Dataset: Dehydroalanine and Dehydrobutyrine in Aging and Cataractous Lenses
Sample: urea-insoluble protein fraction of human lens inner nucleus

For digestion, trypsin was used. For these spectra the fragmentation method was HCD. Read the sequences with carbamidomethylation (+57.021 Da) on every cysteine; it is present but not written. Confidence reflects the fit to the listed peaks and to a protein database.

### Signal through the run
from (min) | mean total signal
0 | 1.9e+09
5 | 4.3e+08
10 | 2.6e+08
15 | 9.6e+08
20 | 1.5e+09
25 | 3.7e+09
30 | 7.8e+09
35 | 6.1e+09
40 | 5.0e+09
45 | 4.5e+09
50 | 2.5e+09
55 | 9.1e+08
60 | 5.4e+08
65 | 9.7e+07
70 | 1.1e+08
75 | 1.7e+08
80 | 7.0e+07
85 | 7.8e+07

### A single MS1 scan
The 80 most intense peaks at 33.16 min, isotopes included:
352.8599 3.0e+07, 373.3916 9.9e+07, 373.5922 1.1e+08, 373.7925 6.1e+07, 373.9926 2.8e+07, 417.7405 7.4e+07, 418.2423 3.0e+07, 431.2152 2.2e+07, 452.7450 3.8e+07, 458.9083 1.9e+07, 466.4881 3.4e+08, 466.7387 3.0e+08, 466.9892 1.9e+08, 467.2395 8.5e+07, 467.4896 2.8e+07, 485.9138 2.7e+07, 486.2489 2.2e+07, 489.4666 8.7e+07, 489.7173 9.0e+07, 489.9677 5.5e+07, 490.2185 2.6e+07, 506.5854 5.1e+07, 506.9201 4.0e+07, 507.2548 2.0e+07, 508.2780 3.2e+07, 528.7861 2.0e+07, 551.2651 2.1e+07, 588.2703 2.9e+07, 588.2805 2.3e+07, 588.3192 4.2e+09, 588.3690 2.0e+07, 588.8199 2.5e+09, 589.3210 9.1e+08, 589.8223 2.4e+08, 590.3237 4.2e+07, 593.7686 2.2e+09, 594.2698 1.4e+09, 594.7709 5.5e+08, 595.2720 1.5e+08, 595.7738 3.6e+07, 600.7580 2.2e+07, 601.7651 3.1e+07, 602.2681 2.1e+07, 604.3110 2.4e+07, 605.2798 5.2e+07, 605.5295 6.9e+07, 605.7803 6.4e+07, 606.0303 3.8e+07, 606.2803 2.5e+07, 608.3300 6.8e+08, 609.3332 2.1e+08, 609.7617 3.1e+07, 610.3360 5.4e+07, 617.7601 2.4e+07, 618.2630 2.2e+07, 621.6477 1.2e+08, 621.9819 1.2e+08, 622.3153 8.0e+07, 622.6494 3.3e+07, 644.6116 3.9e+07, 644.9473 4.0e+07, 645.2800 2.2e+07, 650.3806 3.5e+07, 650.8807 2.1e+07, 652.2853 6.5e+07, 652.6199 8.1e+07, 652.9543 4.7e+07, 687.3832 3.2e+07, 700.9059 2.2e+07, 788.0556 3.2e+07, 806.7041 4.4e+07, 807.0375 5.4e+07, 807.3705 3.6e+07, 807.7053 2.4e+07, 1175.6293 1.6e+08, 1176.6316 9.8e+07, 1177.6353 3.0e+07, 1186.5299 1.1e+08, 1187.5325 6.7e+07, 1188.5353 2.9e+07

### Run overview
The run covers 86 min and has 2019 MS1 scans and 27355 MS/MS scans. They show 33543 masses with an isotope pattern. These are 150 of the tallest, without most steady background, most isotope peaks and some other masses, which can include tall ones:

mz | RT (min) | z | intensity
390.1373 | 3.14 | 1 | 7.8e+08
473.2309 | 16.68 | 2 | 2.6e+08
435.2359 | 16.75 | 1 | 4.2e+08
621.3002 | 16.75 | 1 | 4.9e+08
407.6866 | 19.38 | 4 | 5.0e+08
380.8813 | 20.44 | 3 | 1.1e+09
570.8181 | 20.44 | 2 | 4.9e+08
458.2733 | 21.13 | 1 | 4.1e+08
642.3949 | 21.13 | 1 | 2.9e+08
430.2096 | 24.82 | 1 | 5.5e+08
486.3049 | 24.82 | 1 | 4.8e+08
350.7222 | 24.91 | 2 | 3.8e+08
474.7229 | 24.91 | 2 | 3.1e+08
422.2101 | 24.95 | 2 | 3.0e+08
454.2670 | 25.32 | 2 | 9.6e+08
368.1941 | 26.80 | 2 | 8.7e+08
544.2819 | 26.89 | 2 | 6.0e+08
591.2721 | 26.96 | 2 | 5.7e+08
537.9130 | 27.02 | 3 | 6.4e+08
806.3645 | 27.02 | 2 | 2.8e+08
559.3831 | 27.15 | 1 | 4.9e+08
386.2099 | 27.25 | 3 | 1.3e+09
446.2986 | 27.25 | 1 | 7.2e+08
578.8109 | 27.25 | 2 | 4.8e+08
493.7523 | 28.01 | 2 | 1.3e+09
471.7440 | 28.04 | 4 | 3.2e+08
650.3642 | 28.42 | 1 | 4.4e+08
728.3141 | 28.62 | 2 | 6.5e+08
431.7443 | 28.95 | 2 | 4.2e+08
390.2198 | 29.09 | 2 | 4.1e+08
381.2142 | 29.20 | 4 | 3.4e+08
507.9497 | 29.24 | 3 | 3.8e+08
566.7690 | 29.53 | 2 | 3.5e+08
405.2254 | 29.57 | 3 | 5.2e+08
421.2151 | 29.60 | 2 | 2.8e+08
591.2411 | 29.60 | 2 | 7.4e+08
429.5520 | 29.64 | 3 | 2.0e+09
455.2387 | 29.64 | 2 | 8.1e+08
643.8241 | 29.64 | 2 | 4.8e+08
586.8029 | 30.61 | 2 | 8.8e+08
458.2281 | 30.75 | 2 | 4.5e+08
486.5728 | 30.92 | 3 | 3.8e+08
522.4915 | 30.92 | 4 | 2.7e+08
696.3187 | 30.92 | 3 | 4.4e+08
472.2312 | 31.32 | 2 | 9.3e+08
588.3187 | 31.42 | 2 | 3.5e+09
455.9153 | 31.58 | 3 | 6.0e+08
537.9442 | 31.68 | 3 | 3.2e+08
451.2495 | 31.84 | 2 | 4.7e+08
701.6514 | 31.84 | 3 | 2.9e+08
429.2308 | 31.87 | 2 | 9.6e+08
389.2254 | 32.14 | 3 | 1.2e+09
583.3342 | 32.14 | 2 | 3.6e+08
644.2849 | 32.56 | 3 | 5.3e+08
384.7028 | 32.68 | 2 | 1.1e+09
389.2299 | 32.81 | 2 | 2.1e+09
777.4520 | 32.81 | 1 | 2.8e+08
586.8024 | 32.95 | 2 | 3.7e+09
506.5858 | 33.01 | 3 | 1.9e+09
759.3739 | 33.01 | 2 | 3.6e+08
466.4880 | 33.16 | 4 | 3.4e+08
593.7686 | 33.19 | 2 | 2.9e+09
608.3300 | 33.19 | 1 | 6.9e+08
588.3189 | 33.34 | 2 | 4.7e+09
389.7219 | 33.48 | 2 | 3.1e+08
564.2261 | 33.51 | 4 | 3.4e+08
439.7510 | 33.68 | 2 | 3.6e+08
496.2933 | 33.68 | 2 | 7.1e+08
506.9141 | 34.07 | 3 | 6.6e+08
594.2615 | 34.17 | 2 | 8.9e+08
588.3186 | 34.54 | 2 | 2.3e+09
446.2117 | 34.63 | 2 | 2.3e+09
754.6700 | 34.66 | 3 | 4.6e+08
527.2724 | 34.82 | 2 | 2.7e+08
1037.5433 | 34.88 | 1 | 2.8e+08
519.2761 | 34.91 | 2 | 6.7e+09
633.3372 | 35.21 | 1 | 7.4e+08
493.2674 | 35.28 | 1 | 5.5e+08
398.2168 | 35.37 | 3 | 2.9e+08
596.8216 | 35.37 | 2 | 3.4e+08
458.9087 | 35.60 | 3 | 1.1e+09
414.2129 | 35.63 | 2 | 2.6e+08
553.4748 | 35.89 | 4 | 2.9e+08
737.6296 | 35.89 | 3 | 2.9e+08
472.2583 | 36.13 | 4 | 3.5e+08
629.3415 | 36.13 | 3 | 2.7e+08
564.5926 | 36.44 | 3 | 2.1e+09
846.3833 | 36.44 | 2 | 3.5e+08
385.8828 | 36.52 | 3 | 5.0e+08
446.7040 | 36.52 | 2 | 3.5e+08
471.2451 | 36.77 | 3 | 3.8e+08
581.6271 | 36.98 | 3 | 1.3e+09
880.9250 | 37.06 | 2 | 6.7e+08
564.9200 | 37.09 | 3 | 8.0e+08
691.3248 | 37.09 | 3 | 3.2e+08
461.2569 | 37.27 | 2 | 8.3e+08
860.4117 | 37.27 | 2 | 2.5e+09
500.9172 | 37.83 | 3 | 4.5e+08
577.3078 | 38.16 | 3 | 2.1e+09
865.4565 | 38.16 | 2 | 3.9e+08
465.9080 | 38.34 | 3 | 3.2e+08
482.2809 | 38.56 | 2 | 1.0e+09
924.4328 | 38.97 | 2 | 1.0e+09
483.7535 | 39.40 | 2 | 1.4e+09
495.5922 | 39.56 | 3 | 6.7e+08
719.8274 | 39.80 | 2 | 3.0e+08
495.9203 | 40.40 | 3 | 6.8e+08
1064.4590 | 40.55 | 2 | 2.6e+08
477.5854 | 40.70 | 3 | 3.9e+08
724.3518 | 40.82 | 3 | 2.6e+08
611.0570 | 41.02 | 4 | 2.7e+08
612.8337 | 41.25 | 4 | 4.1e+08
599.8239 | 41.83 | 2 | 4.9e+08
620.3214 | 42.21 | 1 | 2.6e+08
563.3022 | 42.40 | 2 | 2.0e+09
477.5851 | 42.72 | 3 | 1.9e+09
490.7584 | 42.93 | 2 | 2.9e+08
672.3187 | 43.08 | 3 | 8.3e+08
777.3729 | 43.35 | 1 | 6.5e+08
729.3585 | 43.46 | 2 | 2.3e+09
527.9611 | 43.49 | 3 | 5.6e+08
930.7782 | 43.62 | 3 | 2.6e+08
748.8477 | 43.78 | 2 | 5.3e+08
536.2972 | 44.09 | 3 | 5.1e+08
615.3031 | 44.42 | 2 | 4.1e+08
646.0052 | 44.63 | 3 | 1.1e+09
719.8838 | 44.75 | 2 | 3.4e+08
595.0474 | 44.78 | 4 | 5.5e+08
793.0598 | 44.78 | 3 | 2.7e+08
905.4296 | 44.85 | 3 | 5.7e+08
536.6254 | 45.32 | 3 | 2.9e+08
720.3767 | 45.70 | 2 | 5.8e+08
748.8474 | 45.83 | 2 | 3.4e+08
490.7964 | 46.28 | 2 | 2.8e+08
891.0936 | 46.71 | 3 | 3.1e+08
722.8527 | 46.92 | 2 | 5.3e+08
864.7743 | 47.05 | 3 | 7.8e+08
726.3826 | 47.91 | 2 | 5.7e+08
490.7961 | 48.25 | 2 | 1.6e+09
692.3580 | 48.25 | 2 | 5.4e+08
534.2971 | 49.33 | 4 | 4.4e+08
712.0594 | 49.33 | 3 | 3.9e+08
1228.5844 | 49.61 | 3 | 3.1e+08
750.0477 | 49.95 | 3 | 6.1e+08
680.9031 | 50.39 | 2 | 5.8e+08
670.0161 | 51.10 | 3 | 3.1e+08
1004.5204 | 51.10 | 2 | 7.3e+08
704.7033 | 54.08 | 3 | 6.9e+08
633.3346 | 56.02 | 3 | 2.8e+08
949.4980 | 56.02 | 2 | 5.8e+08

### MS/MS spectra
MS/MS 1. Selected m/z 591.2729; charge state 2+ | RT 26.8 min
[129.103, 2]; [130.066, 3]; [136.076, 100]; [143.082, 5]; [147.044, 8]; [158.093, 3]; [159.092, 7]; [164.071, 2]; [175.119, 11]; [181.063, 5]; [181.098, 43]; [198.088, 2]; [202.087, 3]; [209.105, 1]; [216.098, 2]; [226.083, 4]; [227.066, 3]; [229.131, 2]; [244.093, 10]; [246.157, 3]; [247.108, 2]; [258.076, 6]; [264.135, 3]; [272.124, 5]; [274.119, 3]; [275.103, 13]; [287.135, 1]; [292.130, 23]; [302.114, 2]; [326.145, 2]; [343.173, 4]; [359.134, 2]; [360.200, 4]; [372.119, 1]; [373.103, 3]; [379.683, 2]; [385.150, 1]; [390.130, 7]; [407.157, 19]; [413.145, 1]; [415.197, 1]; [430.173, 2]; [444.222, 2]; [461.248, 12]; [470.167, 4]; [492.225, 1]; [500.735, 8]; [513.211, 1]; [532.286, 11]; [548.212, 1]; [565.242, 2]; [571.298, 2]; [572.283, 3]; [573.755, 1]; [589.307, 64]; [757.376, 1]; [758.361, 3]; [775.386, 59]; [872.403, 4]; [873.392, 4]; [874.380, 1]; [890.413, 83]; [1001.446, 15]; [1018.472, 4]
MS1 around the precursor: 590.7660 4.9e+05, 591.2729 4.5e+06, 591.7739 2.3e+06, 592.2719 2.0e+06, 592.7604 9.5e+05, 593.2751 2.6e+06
Call: YQDWGATNAR
Est. probability: 0.99
From: Gamma-crystallin D (CRYGD, P07320)
Peak annotations: immonium Y = 136.076, y1-NH3 = 158.093, immonium W = 159.092, y1 = 175.119, int TN-H2O = 198.088, int TN = 216.098, y2-NH3 = 229.131, int QD = 244.093, y2 = 246.157, a2 = 264.135, b2-H2O = 274.119, b2-NH3 = 275.103, int ATN = 287.135, b2 = 292.130, int DW = 302.114, y3-NH3 = 343.173, int DWG = 359.134, y3 = 360.200, y7-NH3^2+ = 379.683, b3-NH3 = 390.130, b3 = 407.157, int QDW = 430.173, y4-NH3 = 444.222, y4 = 461.248, y9-H2O^2+ = 500.735, y5 = 532.286, y6-H2O = 571.298, y6-NH3 = 572.283, y6 = 589.307, y7-H2O = 757.376, y7-NH3 = 758.361, y7 = 775.386, y8-H2O = 872.403, y8-NH3 = 873.392, y8 = 890.413, y9-NH3 = 1001.446, y9 = 1018.472

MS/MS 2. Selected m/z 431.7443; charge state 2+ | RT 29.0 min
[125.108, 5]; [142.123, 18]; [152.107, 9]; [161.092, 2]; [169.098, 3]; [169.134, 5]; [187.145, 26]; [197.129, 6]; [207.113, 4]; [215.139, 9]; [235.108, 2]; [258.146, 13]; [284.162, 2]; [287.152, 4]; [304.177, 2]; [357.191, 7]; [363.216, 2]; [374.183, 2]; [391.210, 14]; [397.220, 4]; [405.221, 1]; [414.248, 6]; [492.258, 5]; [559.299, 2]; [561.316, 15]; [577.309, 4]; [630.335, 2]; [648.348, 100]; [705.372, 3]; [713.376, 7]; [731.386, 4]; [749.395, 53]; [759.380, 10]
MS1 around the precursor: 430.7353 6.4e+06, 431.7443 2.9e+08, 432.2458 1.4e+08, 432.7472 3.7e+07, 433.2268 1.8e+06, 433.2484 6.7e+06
Call: LTSFRPAA
Est. probability: 0.99
From: Beta-crystallin A4 (CRYBA4, P53673)
Peak annotations: y2 = 161.092, int PA = 169.098, a2 = 187.145, b2-H2O = 197.129, int SF-CO = 207.113, b2 = 215.139, int SF = 235.108, y3 = 258.146, b3-H2O = 284.162, int FR = 304.177, int SFR = 391.210, y4-NH3 = 397.220, y4 = 414.248, int TSFR = 492.258, y5 = 561.316, y6-H2O = 630.335, y6 = 648.348, y7-H2O = 731.386, y7 = 749.395

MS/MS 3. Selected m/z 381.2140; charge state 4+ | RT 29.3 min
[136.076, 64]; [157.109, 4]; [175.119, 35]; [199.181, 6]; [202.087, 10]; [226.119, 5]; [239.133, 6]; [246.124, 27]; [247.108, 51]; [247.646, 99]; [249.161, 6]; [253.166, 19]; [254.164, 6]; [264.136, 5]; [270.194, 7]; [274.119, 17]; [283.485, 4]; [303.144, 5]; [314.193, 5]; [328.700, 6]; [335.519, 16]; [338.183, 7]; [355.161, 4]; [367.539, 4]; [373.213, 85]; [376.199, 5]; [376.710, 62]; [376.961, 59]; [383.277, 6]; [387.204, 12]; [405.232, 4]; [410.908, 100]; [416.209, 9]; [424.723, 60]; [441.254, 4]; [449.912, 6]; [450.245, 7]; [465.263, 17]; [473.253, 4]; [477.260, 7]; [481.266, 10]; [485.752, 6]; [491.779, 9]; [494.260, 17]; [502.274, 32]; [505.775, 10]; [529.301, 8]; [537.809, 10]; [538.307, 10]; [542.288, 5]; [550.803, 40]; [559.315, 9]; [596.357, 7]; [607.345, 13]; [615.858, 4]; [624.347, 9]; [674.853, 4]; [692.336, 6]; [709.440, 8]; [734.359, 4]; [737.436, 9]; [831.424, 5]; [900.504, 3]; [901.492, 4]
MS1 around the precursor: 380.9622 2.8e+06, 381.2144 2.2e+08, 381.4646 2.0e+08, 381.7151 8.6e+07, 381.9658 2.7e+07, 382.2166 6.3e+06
Call: QYLLRPQEYRR
Est. probability: 0.99
From: Gamma-crystallin C (CRYGC, P07315)
Peak annotations: immonium Y = 136.076, y1-H2O = 157.109, y1 = 175.119, int PQ = 226.119, y3-NH3^2+ = 239.133, y3^2+ = 247.646, int RP = 254.164, a2 = 264.136, int LR = 270.194, b2-H2O = 274.119, y6^3+ = 283.485, y2-NH3 = 314.193, b5-H2O^2+ = 328.700, y7^3+ = 335.519, int PQE = 355.161, y8^3+ = 373.213, y5^2+ = 376.199, precursor-H2O^4+ = 376.710, precursor-NH3^4+ = 376.961, int LLR = 383.277, b3-H2O = 387.204, y9^3+ = 410.908, y6-NH3^2+ = 416.209, y6^2+ = 424.723, b7-H2O^2+ = 441.254, b10^3+ = 449.912, b10^3+ iso1 = 450.245, y10^3+ = 465.263, y3-NH3 = 477.260, y7-NH3^2+ = 494.260, b8-H2O^2+ = 505.775, y8-NH3^2+ = 550.803, y8^2+ = 559.315, y9-NH3^2+ = 607.345, y9^2+ = 615.858, y5-NH3 = 734.359

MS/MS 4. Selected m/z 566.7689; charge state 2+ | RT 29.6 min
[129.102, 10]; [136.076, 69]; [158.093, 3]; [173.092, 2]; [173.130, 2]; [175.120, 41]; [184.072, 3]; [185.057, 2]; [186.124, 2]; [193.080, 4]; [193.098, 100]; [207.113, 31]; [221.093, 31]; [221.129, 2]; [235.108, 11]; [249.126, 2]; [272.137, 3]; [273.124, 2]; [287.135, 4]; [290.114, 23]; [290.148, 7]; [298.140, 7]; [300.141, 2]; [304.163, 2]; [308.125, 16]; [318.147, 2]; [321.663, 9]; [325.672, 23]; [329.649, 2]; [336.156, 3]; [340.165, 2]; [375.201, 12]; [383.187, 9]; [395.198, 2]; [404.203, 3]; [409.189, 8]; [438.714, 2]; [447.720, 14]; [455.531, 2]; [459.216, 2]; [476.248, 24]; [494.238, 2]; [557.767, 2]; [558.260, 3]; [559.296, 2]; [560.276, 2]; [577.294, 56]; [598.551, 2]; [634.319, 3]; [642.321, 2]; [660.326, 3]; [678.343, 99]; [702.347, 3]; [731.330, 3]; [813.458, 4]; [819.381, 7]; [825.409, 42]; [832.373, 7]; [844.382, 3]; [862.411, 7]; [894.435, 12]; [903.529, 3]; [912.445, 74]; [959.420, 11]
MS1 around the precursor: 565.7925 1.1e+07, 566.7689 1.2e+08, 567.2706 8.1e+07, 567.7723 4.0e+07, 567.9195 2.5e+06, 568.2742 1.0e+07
Call: GYSFTTTAER
Est. probability: 0.99
From: Actin, cytoplasmic 2 (ACTG1, P63261) (or a close relative)
Peak annotations: immonium Y = 136.076, y1-NH3 = 158.093, int TA = 173.092, y1 = 175.120, a2 = 193.098, int SF-CO = 207.113, b2 = 221.093, int FT-CO = 221.129, int SF = 235.108, int FT = 249.126, y2-NH3 = 287.135, b3-H2O = 290.114, y2 = 304.163, b3 = 308.125, int SFT-H2O = 318.147, int SFT = 336.156, y3 = 375.201, y7-H2O^2+ = 404.203, y8-H2O^2+ = 447.720, y4-NH3 = 459.216, y4 = 476.248, precursor-H2O^2+ = 557.767, precursor-NH3^2+ = 558.260, y5 = 577.294, y6 = 678.343, y7 = 825.409, y8-H2O = 894.435, y8 = 912.445

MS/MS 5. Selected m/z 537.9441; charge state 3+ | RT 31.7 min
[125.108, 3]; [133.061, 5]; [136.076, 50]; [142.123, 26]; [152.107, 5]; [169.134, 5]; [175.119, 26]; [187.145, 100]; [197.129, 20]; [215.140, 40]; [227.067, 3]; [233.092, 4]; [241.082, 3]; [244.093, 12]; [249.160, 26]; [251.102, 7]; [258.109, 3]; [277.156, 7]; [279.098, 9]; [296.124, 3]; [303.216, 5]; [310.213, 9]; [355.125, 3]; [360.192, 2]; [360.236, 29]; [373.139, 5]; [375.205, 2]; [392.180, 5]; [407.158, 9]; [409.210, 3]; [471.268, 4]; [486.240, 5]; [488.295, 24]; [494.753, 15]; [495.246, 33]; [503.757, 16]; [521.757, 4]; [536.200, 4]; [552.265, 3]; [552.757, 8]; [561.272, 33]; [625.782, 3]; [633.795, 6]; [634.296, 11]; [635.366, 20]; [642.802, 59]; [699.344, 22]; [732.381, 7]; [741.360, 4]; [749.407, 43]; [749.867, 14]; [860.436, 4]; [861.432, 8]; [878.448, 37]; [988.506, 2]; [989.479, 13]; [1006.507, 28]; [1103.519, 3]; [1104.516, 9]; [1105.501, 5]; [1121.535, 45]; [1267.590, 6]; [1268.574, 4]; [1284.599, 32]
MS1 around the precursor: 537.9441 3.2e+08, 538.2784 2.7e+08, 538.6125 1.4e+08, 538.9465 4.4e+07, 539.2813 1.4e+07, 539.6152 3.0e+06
Call: ITIYDQENFQGKR
Est. probability: 0.99
From: Beta-crystallin A3 (CRYBA1, P05813)
Peak annotations: immonium Y = 136.076, y1 = 175.119, a2 = 187.145, b2-H2O = 197.129, b2 = 215.140, int DQ = 244.093, int IY-CO = 249.160, int YD-CO = 251.102, int QE = 258.109, int IY = 277.156, int YD = 279.098, y2 = 303.216, b3-H2O = 310.213, int DQE-H2O = 355.125, y3 = 360.236, int DQE = 373.139, y6^2+ = 375.205, int IYD = 392.180, int YDQ = 407.158, y4-NH3 = 471.268, y4 = 488.295, y8-H2O^2+ = 494.753, y8-NH3^2+ = 495.246, y8^2+ = 503.757, int YDQE = 536.200, y9-H2O^2+ = 552.265, y9-NH3^2+ = 552.757, y9^2+ = 561.272, y10-H2O^2+ = 633.795, y10-NH3^2+ = 634.296, y5 = 635.366, y10^2+ = 642.802, y11^2+ = 699.344, y6-NH3 = 732.381, y12-NH3^2+ = 741.360, y6 = 749.407, y12^2+ = 749.867, y7-H2O = 860.436, y7 = 878.448, y8-H2O = 988.506, y8-NH3 = 989.479, y8 = 1006.507, y9-H2O = 1103.519, y9-NH3 = 1104.516, y9 = 1121.535, y10 = 1284.599

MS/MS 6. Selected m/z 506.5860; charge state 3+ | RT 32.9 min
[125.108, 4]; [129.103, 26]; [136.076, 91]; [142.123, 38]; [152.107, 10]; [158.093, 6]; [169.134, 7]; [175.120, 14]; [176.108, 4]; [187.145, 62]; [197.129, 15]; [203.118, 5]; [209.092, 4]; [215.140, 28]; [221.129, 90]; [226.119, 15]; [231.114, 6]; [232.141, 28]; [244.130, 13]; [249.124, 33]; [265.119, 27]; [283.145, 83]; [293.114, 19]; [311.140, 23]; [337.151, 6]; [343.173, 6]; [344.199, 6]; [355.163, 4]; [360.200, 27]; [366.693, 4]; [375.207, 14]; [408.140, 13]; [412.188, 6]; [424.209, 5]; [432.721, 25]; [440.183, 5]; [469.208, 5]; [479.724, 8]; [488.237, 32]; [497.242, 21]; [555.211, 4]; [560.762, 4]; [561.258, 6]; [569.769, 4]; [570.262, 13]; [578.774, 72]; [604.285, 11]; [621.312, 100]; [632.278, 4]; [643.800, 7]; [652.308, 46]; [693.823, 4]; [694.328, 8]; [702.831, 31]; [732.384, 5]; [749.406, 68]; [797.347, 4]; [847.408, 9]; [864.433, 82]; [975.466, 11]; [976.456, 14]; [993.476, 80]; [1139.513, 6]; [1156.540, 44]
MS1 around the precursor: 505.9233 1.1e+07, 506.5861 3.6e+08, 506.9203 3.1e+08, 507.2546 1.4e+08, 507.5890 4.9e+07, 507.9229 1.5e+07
Call: ITFYEDKNFQGR
Est. probability: 0.99
From: Gamma-crystallin S (CRYGS, P22914)
Peak annotations: immonium Y = 136.076, y1-NH3 = 158.093, y1 = 175.120, a2 = 187.145, b2-H2O = 197.129, b2 = 215.140, int TF-CO = 221.129, int TF-H2O = 231.114, y2 = 232.141, int DK = 244.130, int TF = 249.124, int YE-CO = 265.119, int FY-CO = 283.145, int YE = 293.114, int FY = 311.140, y3-NH3 = 343.173, b3-H2O = 344.199, y3 = 360.200, y6-NH3^2+ = 366.693, y6^2+ = 375.207, int YED = 408.140, int TFY = 412.188, y7-NH3^2+ = 424.209, y7^2+ = 432.721, int FYE = 440.183, y8-H2O^2+ = 488.237, y8^2+ = 497.242, int FYED = 555.211, y9-H2O^2+ = 569.769, y9-NH3^2+ = 570.262, y9^2+ = 578.774, y5-NH3 = 604.285, y5 = 621.312, y10^2+ = 652.308, y11-H2O^2+ = 693.823, y11^2+ = 702.831, y6-NH3 = 732.384, y6 = 749.406, y7-NH3 = 847.408, y7 = 864.433, y8-H2O = 975.466, y8-NH3 = 976.456, y8 = 993.476, y9-NH3 = 1139.513, y9 = 1156.540

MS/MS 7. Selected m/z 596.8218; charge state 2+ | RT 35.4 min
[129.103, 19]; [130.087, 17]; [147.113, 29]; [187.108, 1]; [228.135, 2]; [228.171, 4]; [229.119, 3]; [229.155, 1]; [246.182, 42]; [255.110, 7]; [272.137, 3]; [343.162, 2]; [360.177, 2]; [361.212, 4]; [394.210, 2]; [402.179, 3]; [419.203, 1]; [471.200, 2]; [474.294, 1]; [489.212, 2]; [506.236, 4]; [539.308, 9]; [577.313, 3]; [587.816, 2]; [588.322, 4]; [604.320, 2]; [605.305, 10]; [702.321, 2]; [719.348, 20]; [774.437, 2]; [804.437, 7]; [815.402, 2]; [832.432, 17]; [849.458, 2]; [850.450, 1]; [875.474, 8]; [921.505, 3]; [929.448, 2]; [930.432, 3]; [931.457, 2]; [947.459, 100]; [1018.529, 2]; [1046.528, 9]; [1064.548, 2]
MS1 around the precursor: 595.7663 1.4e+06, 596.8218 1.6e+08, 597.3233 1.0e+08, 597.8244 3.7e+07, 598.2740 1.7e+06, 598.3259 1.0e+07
Call: DRFSVNLDVK
Est. probability: 0.99
From: Alpha-crystallin B chain (CRYAB, P02511)
Peak annotations: y1-H2O = 129.103, y1-NH3 = 130.087, y1 = 147.113, int SV = 187.108, int NL = 228.135, y2-H2O = 228.171, int LD = 229.119, y2-NH3 = 229.155, y2 = 246.182, b2-NH3 = 255.110, b2 = 272.137, int NLD = 343.162, b6^2+ = 360.177, y3 = 361.212, b3-NH3 = 402.179, b3 = 419.203, y4 = 474.294, b4-NH3 = 489.212, b4 = 506.236, y9^2+ = 539.308, a5 = 577.313, precursor-H2O^2+ = 587.816, b5 = 605.305, b6-NH3 = 702.321, b6 = 719.348, y7 = 774.437, a7 = 804.437, b7-NH3 = 815.402, b7 = 832.432, y8 = 921.505, b8-H2O = 929.448, b8-NH3 = 930.432, b8 = 947.459, a9 = 1018.529, b9 = 1046.528

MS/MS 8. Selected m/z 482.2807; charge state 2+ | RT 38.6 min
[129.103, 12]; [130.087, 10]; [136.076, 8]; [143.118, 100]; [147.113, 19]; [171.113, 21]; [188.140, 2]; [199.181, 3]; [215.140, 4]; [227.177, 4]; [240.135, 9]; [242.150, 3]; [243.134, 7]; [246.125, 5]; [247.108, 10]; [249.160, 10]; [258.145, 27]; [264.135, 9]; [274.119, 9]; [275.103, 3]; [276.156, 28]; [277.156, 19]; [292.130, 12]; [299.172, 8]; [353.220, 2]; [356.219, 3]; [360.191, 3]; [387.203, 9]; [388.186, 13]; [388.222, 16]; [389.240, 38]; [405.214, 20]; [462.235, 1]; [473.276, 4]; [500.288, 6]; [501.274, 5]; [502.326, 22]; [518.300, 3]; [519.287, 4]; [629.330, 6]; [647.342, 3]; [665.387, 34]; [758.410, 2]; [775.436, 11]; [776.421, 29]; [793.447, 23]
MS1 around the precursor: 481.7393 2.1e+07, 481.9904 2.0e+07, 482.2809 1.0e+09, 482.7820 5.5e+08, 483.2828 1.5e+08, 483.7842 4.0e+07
Call: GLQYLLEK
Est. probability: 0.99
From: Beta-crystallin B2 (CRYBB2, P43320)
Peak annotations: y1-H2O = 129.103, y1-NH3 = 130.087, immonium Y = 136.076, a2 = 143.118, y1 = 147.113, b2 = 171.113, int LL-CO = 199.181, int LE-CO = 215.140, int LL = 227.177, int LQ = 242.150, int LE = 243.134, int YL-CO = 249.160, y2-H2O = 258.145, int QY-CO = 264.135, y2 = 276.156, int YL = 277.156, int QY = 292.130, b3 = 299.172, int LLE = 356.219, y6-H2O^2+ = 388.222, y3 = 389.240, int LQY = 405.214, b4 = 462.235, precursor-H2O^2+ = 473.276, y4 = 502.326, int LQYL = 518.300, y5 = 665.387, y6-H2O = 775.436, y6-NH3 = 776.421, y6 = 793.447

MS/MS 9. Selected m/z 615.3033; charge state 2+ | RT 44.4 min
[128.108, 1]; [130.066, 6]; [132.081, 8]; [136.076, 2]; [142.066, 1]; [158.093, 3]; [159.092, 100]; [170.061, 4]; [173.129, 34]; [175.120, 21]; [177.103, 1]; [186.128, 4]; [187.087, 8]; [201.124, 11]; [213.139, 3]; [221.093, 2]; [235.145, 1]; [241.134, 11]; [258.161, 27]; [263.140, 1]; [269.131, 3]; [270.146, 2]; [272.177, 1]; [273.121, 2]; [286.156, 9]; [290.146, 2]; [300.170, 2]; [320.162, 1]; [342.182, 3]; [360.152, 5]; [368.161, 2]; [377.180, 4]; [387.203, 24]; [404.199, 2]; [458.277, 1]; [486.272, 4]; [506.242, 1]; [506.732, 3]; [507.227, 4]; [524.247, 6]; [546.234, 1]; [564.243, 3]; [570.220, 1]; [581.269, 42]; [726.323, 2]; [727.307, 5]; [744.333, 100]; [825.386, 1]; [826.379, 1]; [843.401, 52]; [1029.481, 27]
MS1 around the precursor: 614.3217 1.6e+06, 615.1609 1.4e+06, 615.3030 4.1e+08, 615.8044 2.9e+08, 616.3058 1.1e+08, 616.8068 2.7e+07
Call: SLWVYGFSDR
Est. probability: 0.99
From: Beta-crystallin B1 (CRYBB1, P53674)
Peak annotations: immonium Y = 136.076, y1-NH3 = 158.093, immonium W = 159.092, a2 = 173.129, y1 = 175.120, b2 = 201.124, int YG = 221.093, int VY-CO = 235.145, int WV-CO = 258.161, int VY = 263.140, int LW-CO = 272.177, y2-NH3 = 273.121, int WV = 286.156, y2 = 290.146, int LW = 300.170, int VYG = 320.162, y3-NH3 = 360.152, int YGF = 368.161, y3 = 377.180, b3 = 387.203, a4 = 458.277, b4 = 486.272, int WVYG = 506.242, y8-NH3^2+ = 506.732, y4 = 524.247, y5-NH3 = 564.243, y5 = 581.269, y6-H2O = 726.323, y6-NH3 = 727.307, y6 = 744.333, y7-H2O = 825.386, y7-NH3 = 826.379, y7 = 843.401, y8 = 1029.481

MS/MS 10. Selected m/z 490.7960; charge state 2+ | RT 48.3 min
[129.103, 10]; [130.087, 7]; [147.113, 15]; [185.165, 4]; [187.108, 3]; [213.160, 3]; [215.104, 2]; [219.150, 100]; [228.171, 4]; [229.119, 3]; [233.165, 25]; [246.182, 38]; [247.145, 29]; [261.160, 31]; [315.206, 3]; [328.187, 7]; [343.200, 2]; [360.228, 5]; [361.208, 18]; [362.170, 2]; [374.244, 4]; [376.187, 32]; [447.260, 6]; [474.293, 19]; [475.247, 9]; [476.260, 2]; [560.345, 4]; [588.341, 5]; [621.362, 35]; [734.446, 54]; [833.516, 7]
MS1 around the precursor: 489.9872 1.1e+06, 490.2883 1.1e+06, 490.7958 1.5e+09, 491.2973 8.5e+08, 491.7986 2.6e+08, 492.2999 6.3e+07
Call: FVIFLDVK
Est. probability: 0.99
From: Alpha-crystallin A chain (CRYAA, P02489)
Peak annotations: y1-H2O = 129.103, y1-NH3 = 130.087, y1 = 147.113, int VI-CO = 185.165, int DV-CO = 187.108, int VI = 213.160, int DV = 215.104, a2 = 219.150, y2-H2O = 228.171, int LD = 229.119, int IF-CO = 233.165, y2 = 246.182, b2 = 247.145, int IF = 261.160, int LDV = 328.187, y3-H2O = 343.200, b3 = 360.228, y3 = 361.208, int IFL = 374.244, int FLD = 376.187, y4 = 474.293, y5 = 621.362, y6 = 734.446, y7 = 833.516

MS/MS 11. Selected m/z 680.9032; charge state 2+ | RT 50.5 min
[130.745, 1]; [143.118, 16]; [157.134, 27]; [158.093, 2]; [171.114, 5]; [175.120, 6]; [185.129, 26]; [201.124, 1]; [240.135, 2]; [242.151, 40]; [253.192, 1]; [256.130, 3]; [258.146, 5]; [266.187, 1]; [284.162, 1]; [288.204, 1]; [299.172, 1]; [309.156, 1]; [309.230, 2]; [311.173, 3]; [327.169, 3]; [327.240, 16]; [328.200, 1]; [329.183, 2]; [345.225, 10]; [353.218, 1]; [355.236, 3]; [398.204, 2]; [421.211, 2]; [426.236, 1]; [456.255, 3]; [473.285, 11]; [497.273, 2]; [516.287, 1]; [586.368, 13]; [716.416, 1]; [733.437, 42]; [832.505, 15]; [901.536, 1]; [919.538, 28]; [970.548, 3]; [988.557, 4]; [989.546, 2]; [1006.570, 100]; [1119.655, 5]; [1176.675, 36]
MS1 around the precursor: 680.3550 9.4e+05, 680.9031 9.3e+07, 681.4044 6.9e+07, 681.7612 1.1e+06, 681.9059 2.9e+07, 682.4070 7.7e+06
Call: ALGISSVFLQGLR
Est. probability: 0.99
From: Phakinin (BFSP2, Q13515)
Peak annotations: int LG-CO = 143.118, a2 = 157.134, y1-NH3 = 158.093, int LG = 171.114, y1 = 175.120, b2 = 185.129, int IS = 201.124, int GIS-H2O = 240.135, b3 = 242.151, int GIS = 258.146, y2 = 288.204, int LQG = 299.172, a4 = 327.240, y3-NH3 = 328.200, y3 = 345.225, b4 = 355.236, int SSVF = 421.211, y4-NH3 = 456.255, y4 = 473.285, y5 = 586.368, y6-NH3 = 716.416, y6 = 733.437, y7 = 832.505, y8-H2O = 901.536, y8 = 919.538, y9-H2O = 988.557, y9-NH3 = 989.546, y9 = 1006.570, y10 = 1119.655, y11 = 1176.675

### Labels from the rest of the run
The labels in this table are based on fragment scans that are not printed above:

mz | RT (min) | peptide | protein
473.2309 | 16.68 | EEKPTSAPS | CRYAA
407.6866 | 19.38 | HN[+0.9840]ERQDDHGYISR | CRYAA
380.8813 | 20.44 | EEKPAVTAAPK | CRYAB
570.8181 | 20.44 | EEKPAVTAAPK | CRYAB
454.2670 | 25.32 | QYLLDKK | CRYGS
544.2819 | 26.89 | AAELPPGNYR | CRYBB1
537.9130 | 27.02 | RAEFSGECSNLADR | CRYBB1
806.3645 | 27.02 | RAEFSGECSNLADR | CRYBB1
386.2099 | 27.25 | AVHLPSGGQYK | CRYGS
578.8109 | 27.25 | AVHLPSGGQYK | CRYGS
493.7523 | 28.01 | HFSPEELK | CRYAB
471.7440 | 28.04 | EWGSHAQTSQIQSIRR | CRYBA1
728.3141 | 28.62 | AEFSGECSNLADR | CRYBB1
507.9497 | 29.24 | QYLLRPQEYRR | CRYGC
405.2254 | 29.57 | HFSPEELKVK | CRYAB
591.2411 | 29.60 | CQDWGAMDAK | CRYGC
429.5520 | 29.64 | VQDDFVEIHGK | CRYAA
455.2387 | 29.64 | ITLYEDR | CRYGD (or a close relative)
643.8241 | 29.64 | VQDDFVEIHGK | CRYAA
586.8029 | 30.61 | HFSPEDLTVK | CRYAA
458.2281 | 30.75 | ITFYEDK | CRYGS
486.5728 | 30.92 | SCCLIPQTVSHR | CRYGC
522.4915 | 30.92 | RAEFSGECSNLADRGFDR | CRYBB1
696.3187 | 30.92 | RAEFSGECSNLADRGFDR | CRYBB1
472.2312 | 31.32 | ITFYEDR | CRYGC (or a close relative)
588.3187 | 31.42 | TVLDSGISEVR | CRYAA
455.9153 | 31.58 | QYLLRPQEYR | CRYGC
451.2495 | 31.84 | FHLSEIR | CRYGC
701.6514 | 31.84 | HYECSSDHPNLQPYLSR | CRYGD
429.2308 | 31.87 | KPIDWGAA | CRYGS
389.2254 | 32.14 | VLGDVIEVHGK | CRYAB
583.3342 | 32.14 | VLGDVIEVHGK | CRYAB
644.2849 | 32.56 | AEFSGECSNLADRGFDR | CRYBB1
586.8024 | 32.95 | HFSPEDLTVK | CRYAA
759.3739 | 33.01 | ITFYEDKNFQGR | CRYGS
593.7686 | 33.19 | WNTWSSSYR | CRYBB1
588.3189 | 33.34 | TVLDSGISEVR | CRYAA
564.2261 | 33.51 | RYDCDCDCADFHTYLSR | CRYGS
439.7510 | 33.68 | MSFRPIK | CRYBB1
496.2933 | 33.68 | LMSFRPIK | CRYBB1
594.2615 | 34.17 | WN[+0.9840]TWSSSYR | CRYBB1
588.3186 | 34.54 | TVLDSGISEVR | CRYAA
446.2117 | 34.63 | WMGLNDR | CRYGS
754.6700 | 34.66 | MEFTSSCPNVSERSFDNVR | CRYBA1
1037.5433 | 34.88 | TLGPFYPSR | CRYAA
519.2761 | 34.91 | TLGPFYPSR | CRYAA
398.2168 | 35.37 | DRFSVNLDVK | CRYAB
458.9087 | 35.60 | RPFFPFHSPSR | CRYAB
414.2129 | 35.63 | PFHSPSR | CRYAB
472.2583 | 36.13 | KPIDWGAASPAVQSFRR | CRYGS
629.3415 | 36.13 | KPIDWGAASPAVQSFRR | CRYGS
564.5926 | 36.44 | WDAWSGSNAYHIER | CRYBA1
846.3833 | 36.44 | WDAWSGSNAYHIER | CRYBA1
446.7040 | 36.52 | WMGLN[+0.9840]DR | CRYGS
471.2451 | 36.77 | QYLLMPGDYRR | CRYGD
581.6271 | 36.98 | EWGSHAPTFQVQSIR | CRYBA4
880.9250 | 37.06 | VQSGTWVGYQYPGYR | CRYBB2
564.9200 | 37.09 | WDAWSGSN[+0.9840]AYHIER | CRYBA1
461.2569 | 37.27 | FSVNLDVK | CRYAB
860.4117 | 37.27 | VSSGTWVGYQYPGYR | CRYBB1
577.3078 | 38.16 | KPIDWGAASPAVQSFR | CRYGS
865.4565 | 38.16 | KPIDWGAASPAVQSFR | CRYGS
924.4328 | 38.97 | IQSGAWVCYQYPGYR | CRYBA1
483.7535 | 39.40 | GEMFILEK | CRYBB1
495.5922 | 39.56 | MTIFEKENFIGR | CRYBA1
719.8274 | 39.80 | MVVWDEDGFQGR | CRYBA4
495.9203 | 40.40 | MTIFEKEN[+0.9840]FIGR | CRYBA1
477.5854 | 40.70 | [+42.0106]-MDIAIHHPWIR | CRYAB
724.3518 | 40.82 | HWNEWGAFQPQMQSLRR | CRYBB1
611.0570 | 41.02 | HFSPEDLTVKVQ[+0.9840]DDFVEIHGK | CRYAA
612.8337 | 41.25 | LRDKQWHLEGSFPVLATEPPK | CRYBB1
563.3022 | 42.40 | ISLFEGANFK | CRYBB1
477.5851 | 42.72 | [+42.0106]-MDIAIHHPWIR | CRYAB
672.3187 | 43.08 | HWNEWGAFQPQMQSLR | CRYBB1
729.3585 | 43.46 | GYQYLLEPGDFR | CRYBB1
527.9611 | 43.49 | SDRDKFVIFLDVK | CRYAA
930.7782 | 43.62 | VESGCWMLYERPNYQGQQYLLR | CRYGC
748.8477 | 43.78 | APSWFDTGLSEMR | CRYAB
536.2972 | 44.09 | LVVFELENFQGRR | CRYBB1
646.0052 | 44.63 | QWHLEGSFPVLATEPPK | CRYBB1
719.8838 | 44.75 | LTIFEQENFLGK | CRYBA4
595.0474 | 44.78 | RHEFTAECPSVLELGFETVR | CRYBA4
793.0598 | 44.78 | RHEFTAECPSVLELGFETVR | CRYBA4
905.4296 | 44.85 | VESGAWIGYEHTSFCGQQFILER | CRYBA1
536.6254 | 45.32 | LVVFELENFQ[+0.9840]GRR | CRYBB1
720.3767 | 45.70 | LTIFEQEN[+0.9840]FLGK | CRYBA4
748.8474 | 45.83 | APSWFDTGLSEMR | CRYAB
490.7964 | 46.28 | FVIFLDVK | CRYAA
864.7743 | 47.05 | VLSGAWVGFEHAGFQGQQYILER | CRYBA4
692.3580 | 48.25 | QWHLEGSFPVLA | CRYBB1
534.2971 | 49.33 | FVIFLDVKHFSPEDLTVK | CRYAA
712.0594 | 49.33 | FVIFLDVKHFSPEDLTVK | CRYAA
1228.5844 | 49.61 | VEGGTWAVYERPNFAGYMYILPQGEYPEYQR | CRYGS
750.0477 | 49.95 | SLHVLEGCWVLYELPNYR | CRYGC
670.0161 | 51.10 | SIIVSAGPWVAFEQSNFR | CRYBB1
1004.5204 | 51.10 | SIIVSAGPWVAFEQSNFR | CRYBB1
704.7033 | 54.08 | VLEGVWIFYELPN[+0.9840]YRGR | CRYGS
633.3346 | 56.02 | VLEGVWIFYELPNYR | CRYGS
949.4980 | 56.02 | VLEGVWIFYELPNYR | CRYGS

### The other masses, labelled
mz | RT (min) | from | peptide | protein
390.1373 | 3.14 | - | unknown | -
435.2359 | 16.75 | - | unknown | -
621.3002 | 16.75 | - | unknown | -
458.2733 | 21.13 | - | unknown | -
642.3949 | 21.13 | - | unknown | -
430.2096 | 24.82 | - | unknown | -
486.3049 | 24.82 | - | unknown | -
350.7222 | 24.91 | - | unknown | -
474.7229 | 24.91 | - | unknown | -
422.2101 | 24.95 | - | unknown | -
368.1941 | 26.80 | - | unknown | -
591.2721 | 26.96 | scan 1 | YQDWGATNAR | CRYGD
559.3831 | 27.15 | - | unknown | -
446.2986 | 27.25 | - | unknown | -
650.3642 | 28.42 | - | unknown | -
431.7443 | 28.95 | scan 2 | LTSFRPAA | CRYBA4
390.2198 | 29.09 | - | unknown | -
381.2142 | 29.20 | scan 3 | QYLLRPQEYRR | CRYGC
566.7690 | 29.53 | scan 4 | GYSFTTTAER | ACTG1 (or a close relative)
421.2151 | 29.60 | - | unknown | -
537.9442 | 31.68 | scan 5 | ITIYDQENFQGKR | CRYBA1
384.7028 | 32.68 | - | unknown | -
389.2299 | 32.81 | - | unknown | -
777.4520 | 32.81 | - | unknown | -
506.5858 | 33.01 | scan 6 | ITFYEDKNFQGR | CRYGS
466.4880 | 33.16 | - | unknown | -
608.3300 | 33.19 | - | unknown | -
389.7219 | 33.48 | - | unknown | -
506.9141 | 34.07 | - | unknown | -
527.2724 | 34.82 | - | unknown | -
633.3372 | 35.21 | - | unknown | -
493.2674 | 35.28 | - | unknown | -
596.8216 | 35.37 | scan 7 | DRFSVNLDVK | CRYAB
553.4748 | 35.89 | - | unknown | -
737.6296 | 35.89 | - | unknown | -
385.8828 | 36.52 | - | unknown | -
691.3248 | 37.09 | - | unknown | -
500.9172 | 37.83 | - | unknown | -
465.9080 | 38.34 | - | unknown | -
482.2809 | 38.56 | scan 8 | GLQYLLEK | CRYBB2
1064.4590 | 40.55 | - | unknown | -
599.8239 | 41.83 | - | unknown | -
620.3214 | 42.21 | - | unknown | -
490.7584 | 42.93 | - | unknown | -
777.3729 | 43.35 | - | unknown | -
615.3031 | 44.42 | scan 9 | SLWVYGFSDR | CRYBB1
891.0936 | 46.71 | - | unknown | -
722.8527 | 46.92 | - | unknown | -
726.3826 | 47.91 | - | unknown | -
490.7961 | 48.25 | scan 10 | FVIFLDVK | CRYAA
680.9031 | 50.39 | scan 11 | ALGISSVFLQGLR | BFSP2

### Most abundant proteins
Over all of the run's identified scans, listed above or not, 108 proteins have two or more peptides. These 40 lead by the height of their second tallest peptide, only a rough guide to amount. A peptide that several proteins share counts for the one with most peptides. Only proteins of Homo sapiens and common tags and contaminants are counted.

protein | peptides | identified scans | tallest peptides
Alpha-crystallin A chain (CRYAA, P02489) | 104 | 1227 | 6.7e+09 4.7e+09 3.7e+09
Beta-crystallin B1 (CRYBB1, P53674) | 98 | 950 | 4.0e+09 2.9e+09 2.5e+09
Gamma-crystallin S (CRYGS, P22914) | 69 | 556 | 2.3e+09 2.1e+09 1.9e+09
Beta-crystallin A3 (CRYBA1, P05813) | 54 | 398 | 2.3e+09 2.1e+09 1.6e+09
Alpha-crystallin B chain (CRYAB, P02511) | 89 | 915 | 1.9e+09 1.3e+09 1.2e+09
Beta-crystallin A4 (CRYBA4, P53673) | 49 | 296 | 1.3e+09 7.8e+08 5.8e+08
Gamma-crystallin C (CRYGC, P07315) | 35 | 222 | 9.3e+08 7.4e+08 7.2e+08
Beta-crystallin B2 (CRYBB2, P43320) | 36 | 156 | 1.0e+09 6.7e+08 2.0e+08
Gamma-crystallin D (CRYGD, P07320) | 36 | 239 | 8.1e+08 5.7e+08 3.8e+08
Actin, cytoplasmic 2 (ACTG1, P63261) (or a close relative) | 20 | 47 | 3.5e+08 2.3e+08 9.9e+07
Filensin (BFSP1, Q12934) | 39 | 142 | 1.4e+08 1.3e+08 1.3e+08
Betaine--homocysteine S-methyltransferase 1 (BHMT, Q93088) | 17 | 57 | 1.7e+08 1.3e+08 9.2e+07
Aldehyde dehydrogenase 1A1 (ALDH1A1, P00352) | 31 | 116 | 1.2e+08 1.2e+08 1.1e+08
Gamma-crystallin B (CRYGB, P07316) | 12 | 39 | 1.2e+08 1.1e+08 7.8e+07
Phakinin (BFSP2, Q13515) | 29 | 103 | 5.8e+08 1.0e+08 7.3e+07
Trypsin (P00761, Sus scrofa), a common contaminant | 4 | 17 | 9.6e+08 9.8e+07 4.3e+07
Carbonyl reductase [NADPH] 1 (CBR1, P16152) | 16 | 36 | 2.1e+08 8.8e+07 5.8e+07
Beta-crystallin B3 (CRYBB3, P26998) | 12 | 43 | 1.4e+08 7.7e+07 6.3e+07
Fatty acid-binding protein 5 (FABP5, Q01469) | 11 | 25 | 5.5e+07 5.4e+07 2.1e+07
Lens fiber major intrinsic protein (MIP, P30301) | 6 | 31 | 5.5e+07 5.0e+07 2.1e+07
Keratin, type II cytoskeletal 1 (KRT1, P04264), a common contaminant | 26 | 44 | 5.1e+07 4.9e+07 3.6e+07
Beta-crystallin A2 (CRYBA2, P53672) | 2 | 5 | 8.6e+07 4.6e+07
Lengsin (LGSN, Q5TDP6) | 7 | 16 | 5.2e+07 3.9e+07 2.0e+07
Gap junction alpha-8 protein (GJA8, P48165) | 13 | 28 | 7.6e+07 3.8e+07 3.2e+07
Ubiquitin carboxyl-terminal hydrolase isozyme L1 (UCHL1, P09936) | 9 | 28 | 7.4e+07 3.8e+07 2.1e+07
Phosphoglycerate kinase 1 (PGK1, P00558) | 9 | 22 | 4.8e+07 3.8e+07 3.6e+07
Gap junction alpha-3 protein (GJA3, Q9Y6H8) | 9 | 25 | 4.9e+07 3.4e+07 3.0e+07
Parkinson disease protein 7 (PARK7, Q99497) | 12 | 32 | 6.2e+07 3.1e+07 2.6e+07
Glutathione synthetase (GSS, P48637) | 16 | 25 | 2.5e+07 2.4e+07 2.1e+07
Tubulin alpha-1A chain (TUBA1A, Q71U36) (or a close relative) | 11 | 24 | 3.4e+07 2.3e+07 2.1e+07
Elongation factor 2 (EEF2, P13639) | 9 | 16 | 2.9e+07 2.3e+07 1.6e+07
Ras-related C3 botulinum toxin substrate 1 (RAC1, P63000) | 9 | 12 | 6.9e+07 2.3e+07 1.5e+07
Lens fiber membrane intrinsic protein (LIM2, P55344) | 3 | 10 | 8.0e+07 2.2e+07 6.7e+06
Spectrin alpha chain, non-erythrocytic 1 (SPTAN1, Q13813) | 19 | 34 | 2.4e+07 2.0e+07 1.9e+07
Keratin, type I cytoskeletal 10 (KRT10, P13645), a common contaminant | 15 | 20 | 2.2e+07 2.0e+07 1.4e+07
Serpin B6 (SERPINB6, P35237) | 7 | 15 | 2.2e+07 2.0e+07 1.5e+07
Solute carrier family 2, facilitated glucose transporter member 1 (SLC2A1, P11166) | 5 | 14 | 5.6e+07 1.9e+07 9.2e+06
Lactase-like protein (LCTL, Q6UWM7) | 9 | 11 | 2.0e+07 1.9e+07 9.7e+06
NADH-cytochrome b5 reductase 2 (CYB5R2, Q6BCY4) | 7 | 10 | 2.7e+07 1.9e+07 1.6e+07
Sorbitol dehydrogenase (SORD, Q00796) | 11 | 16 | 2.4e+07 1.8e+07 1.7e+07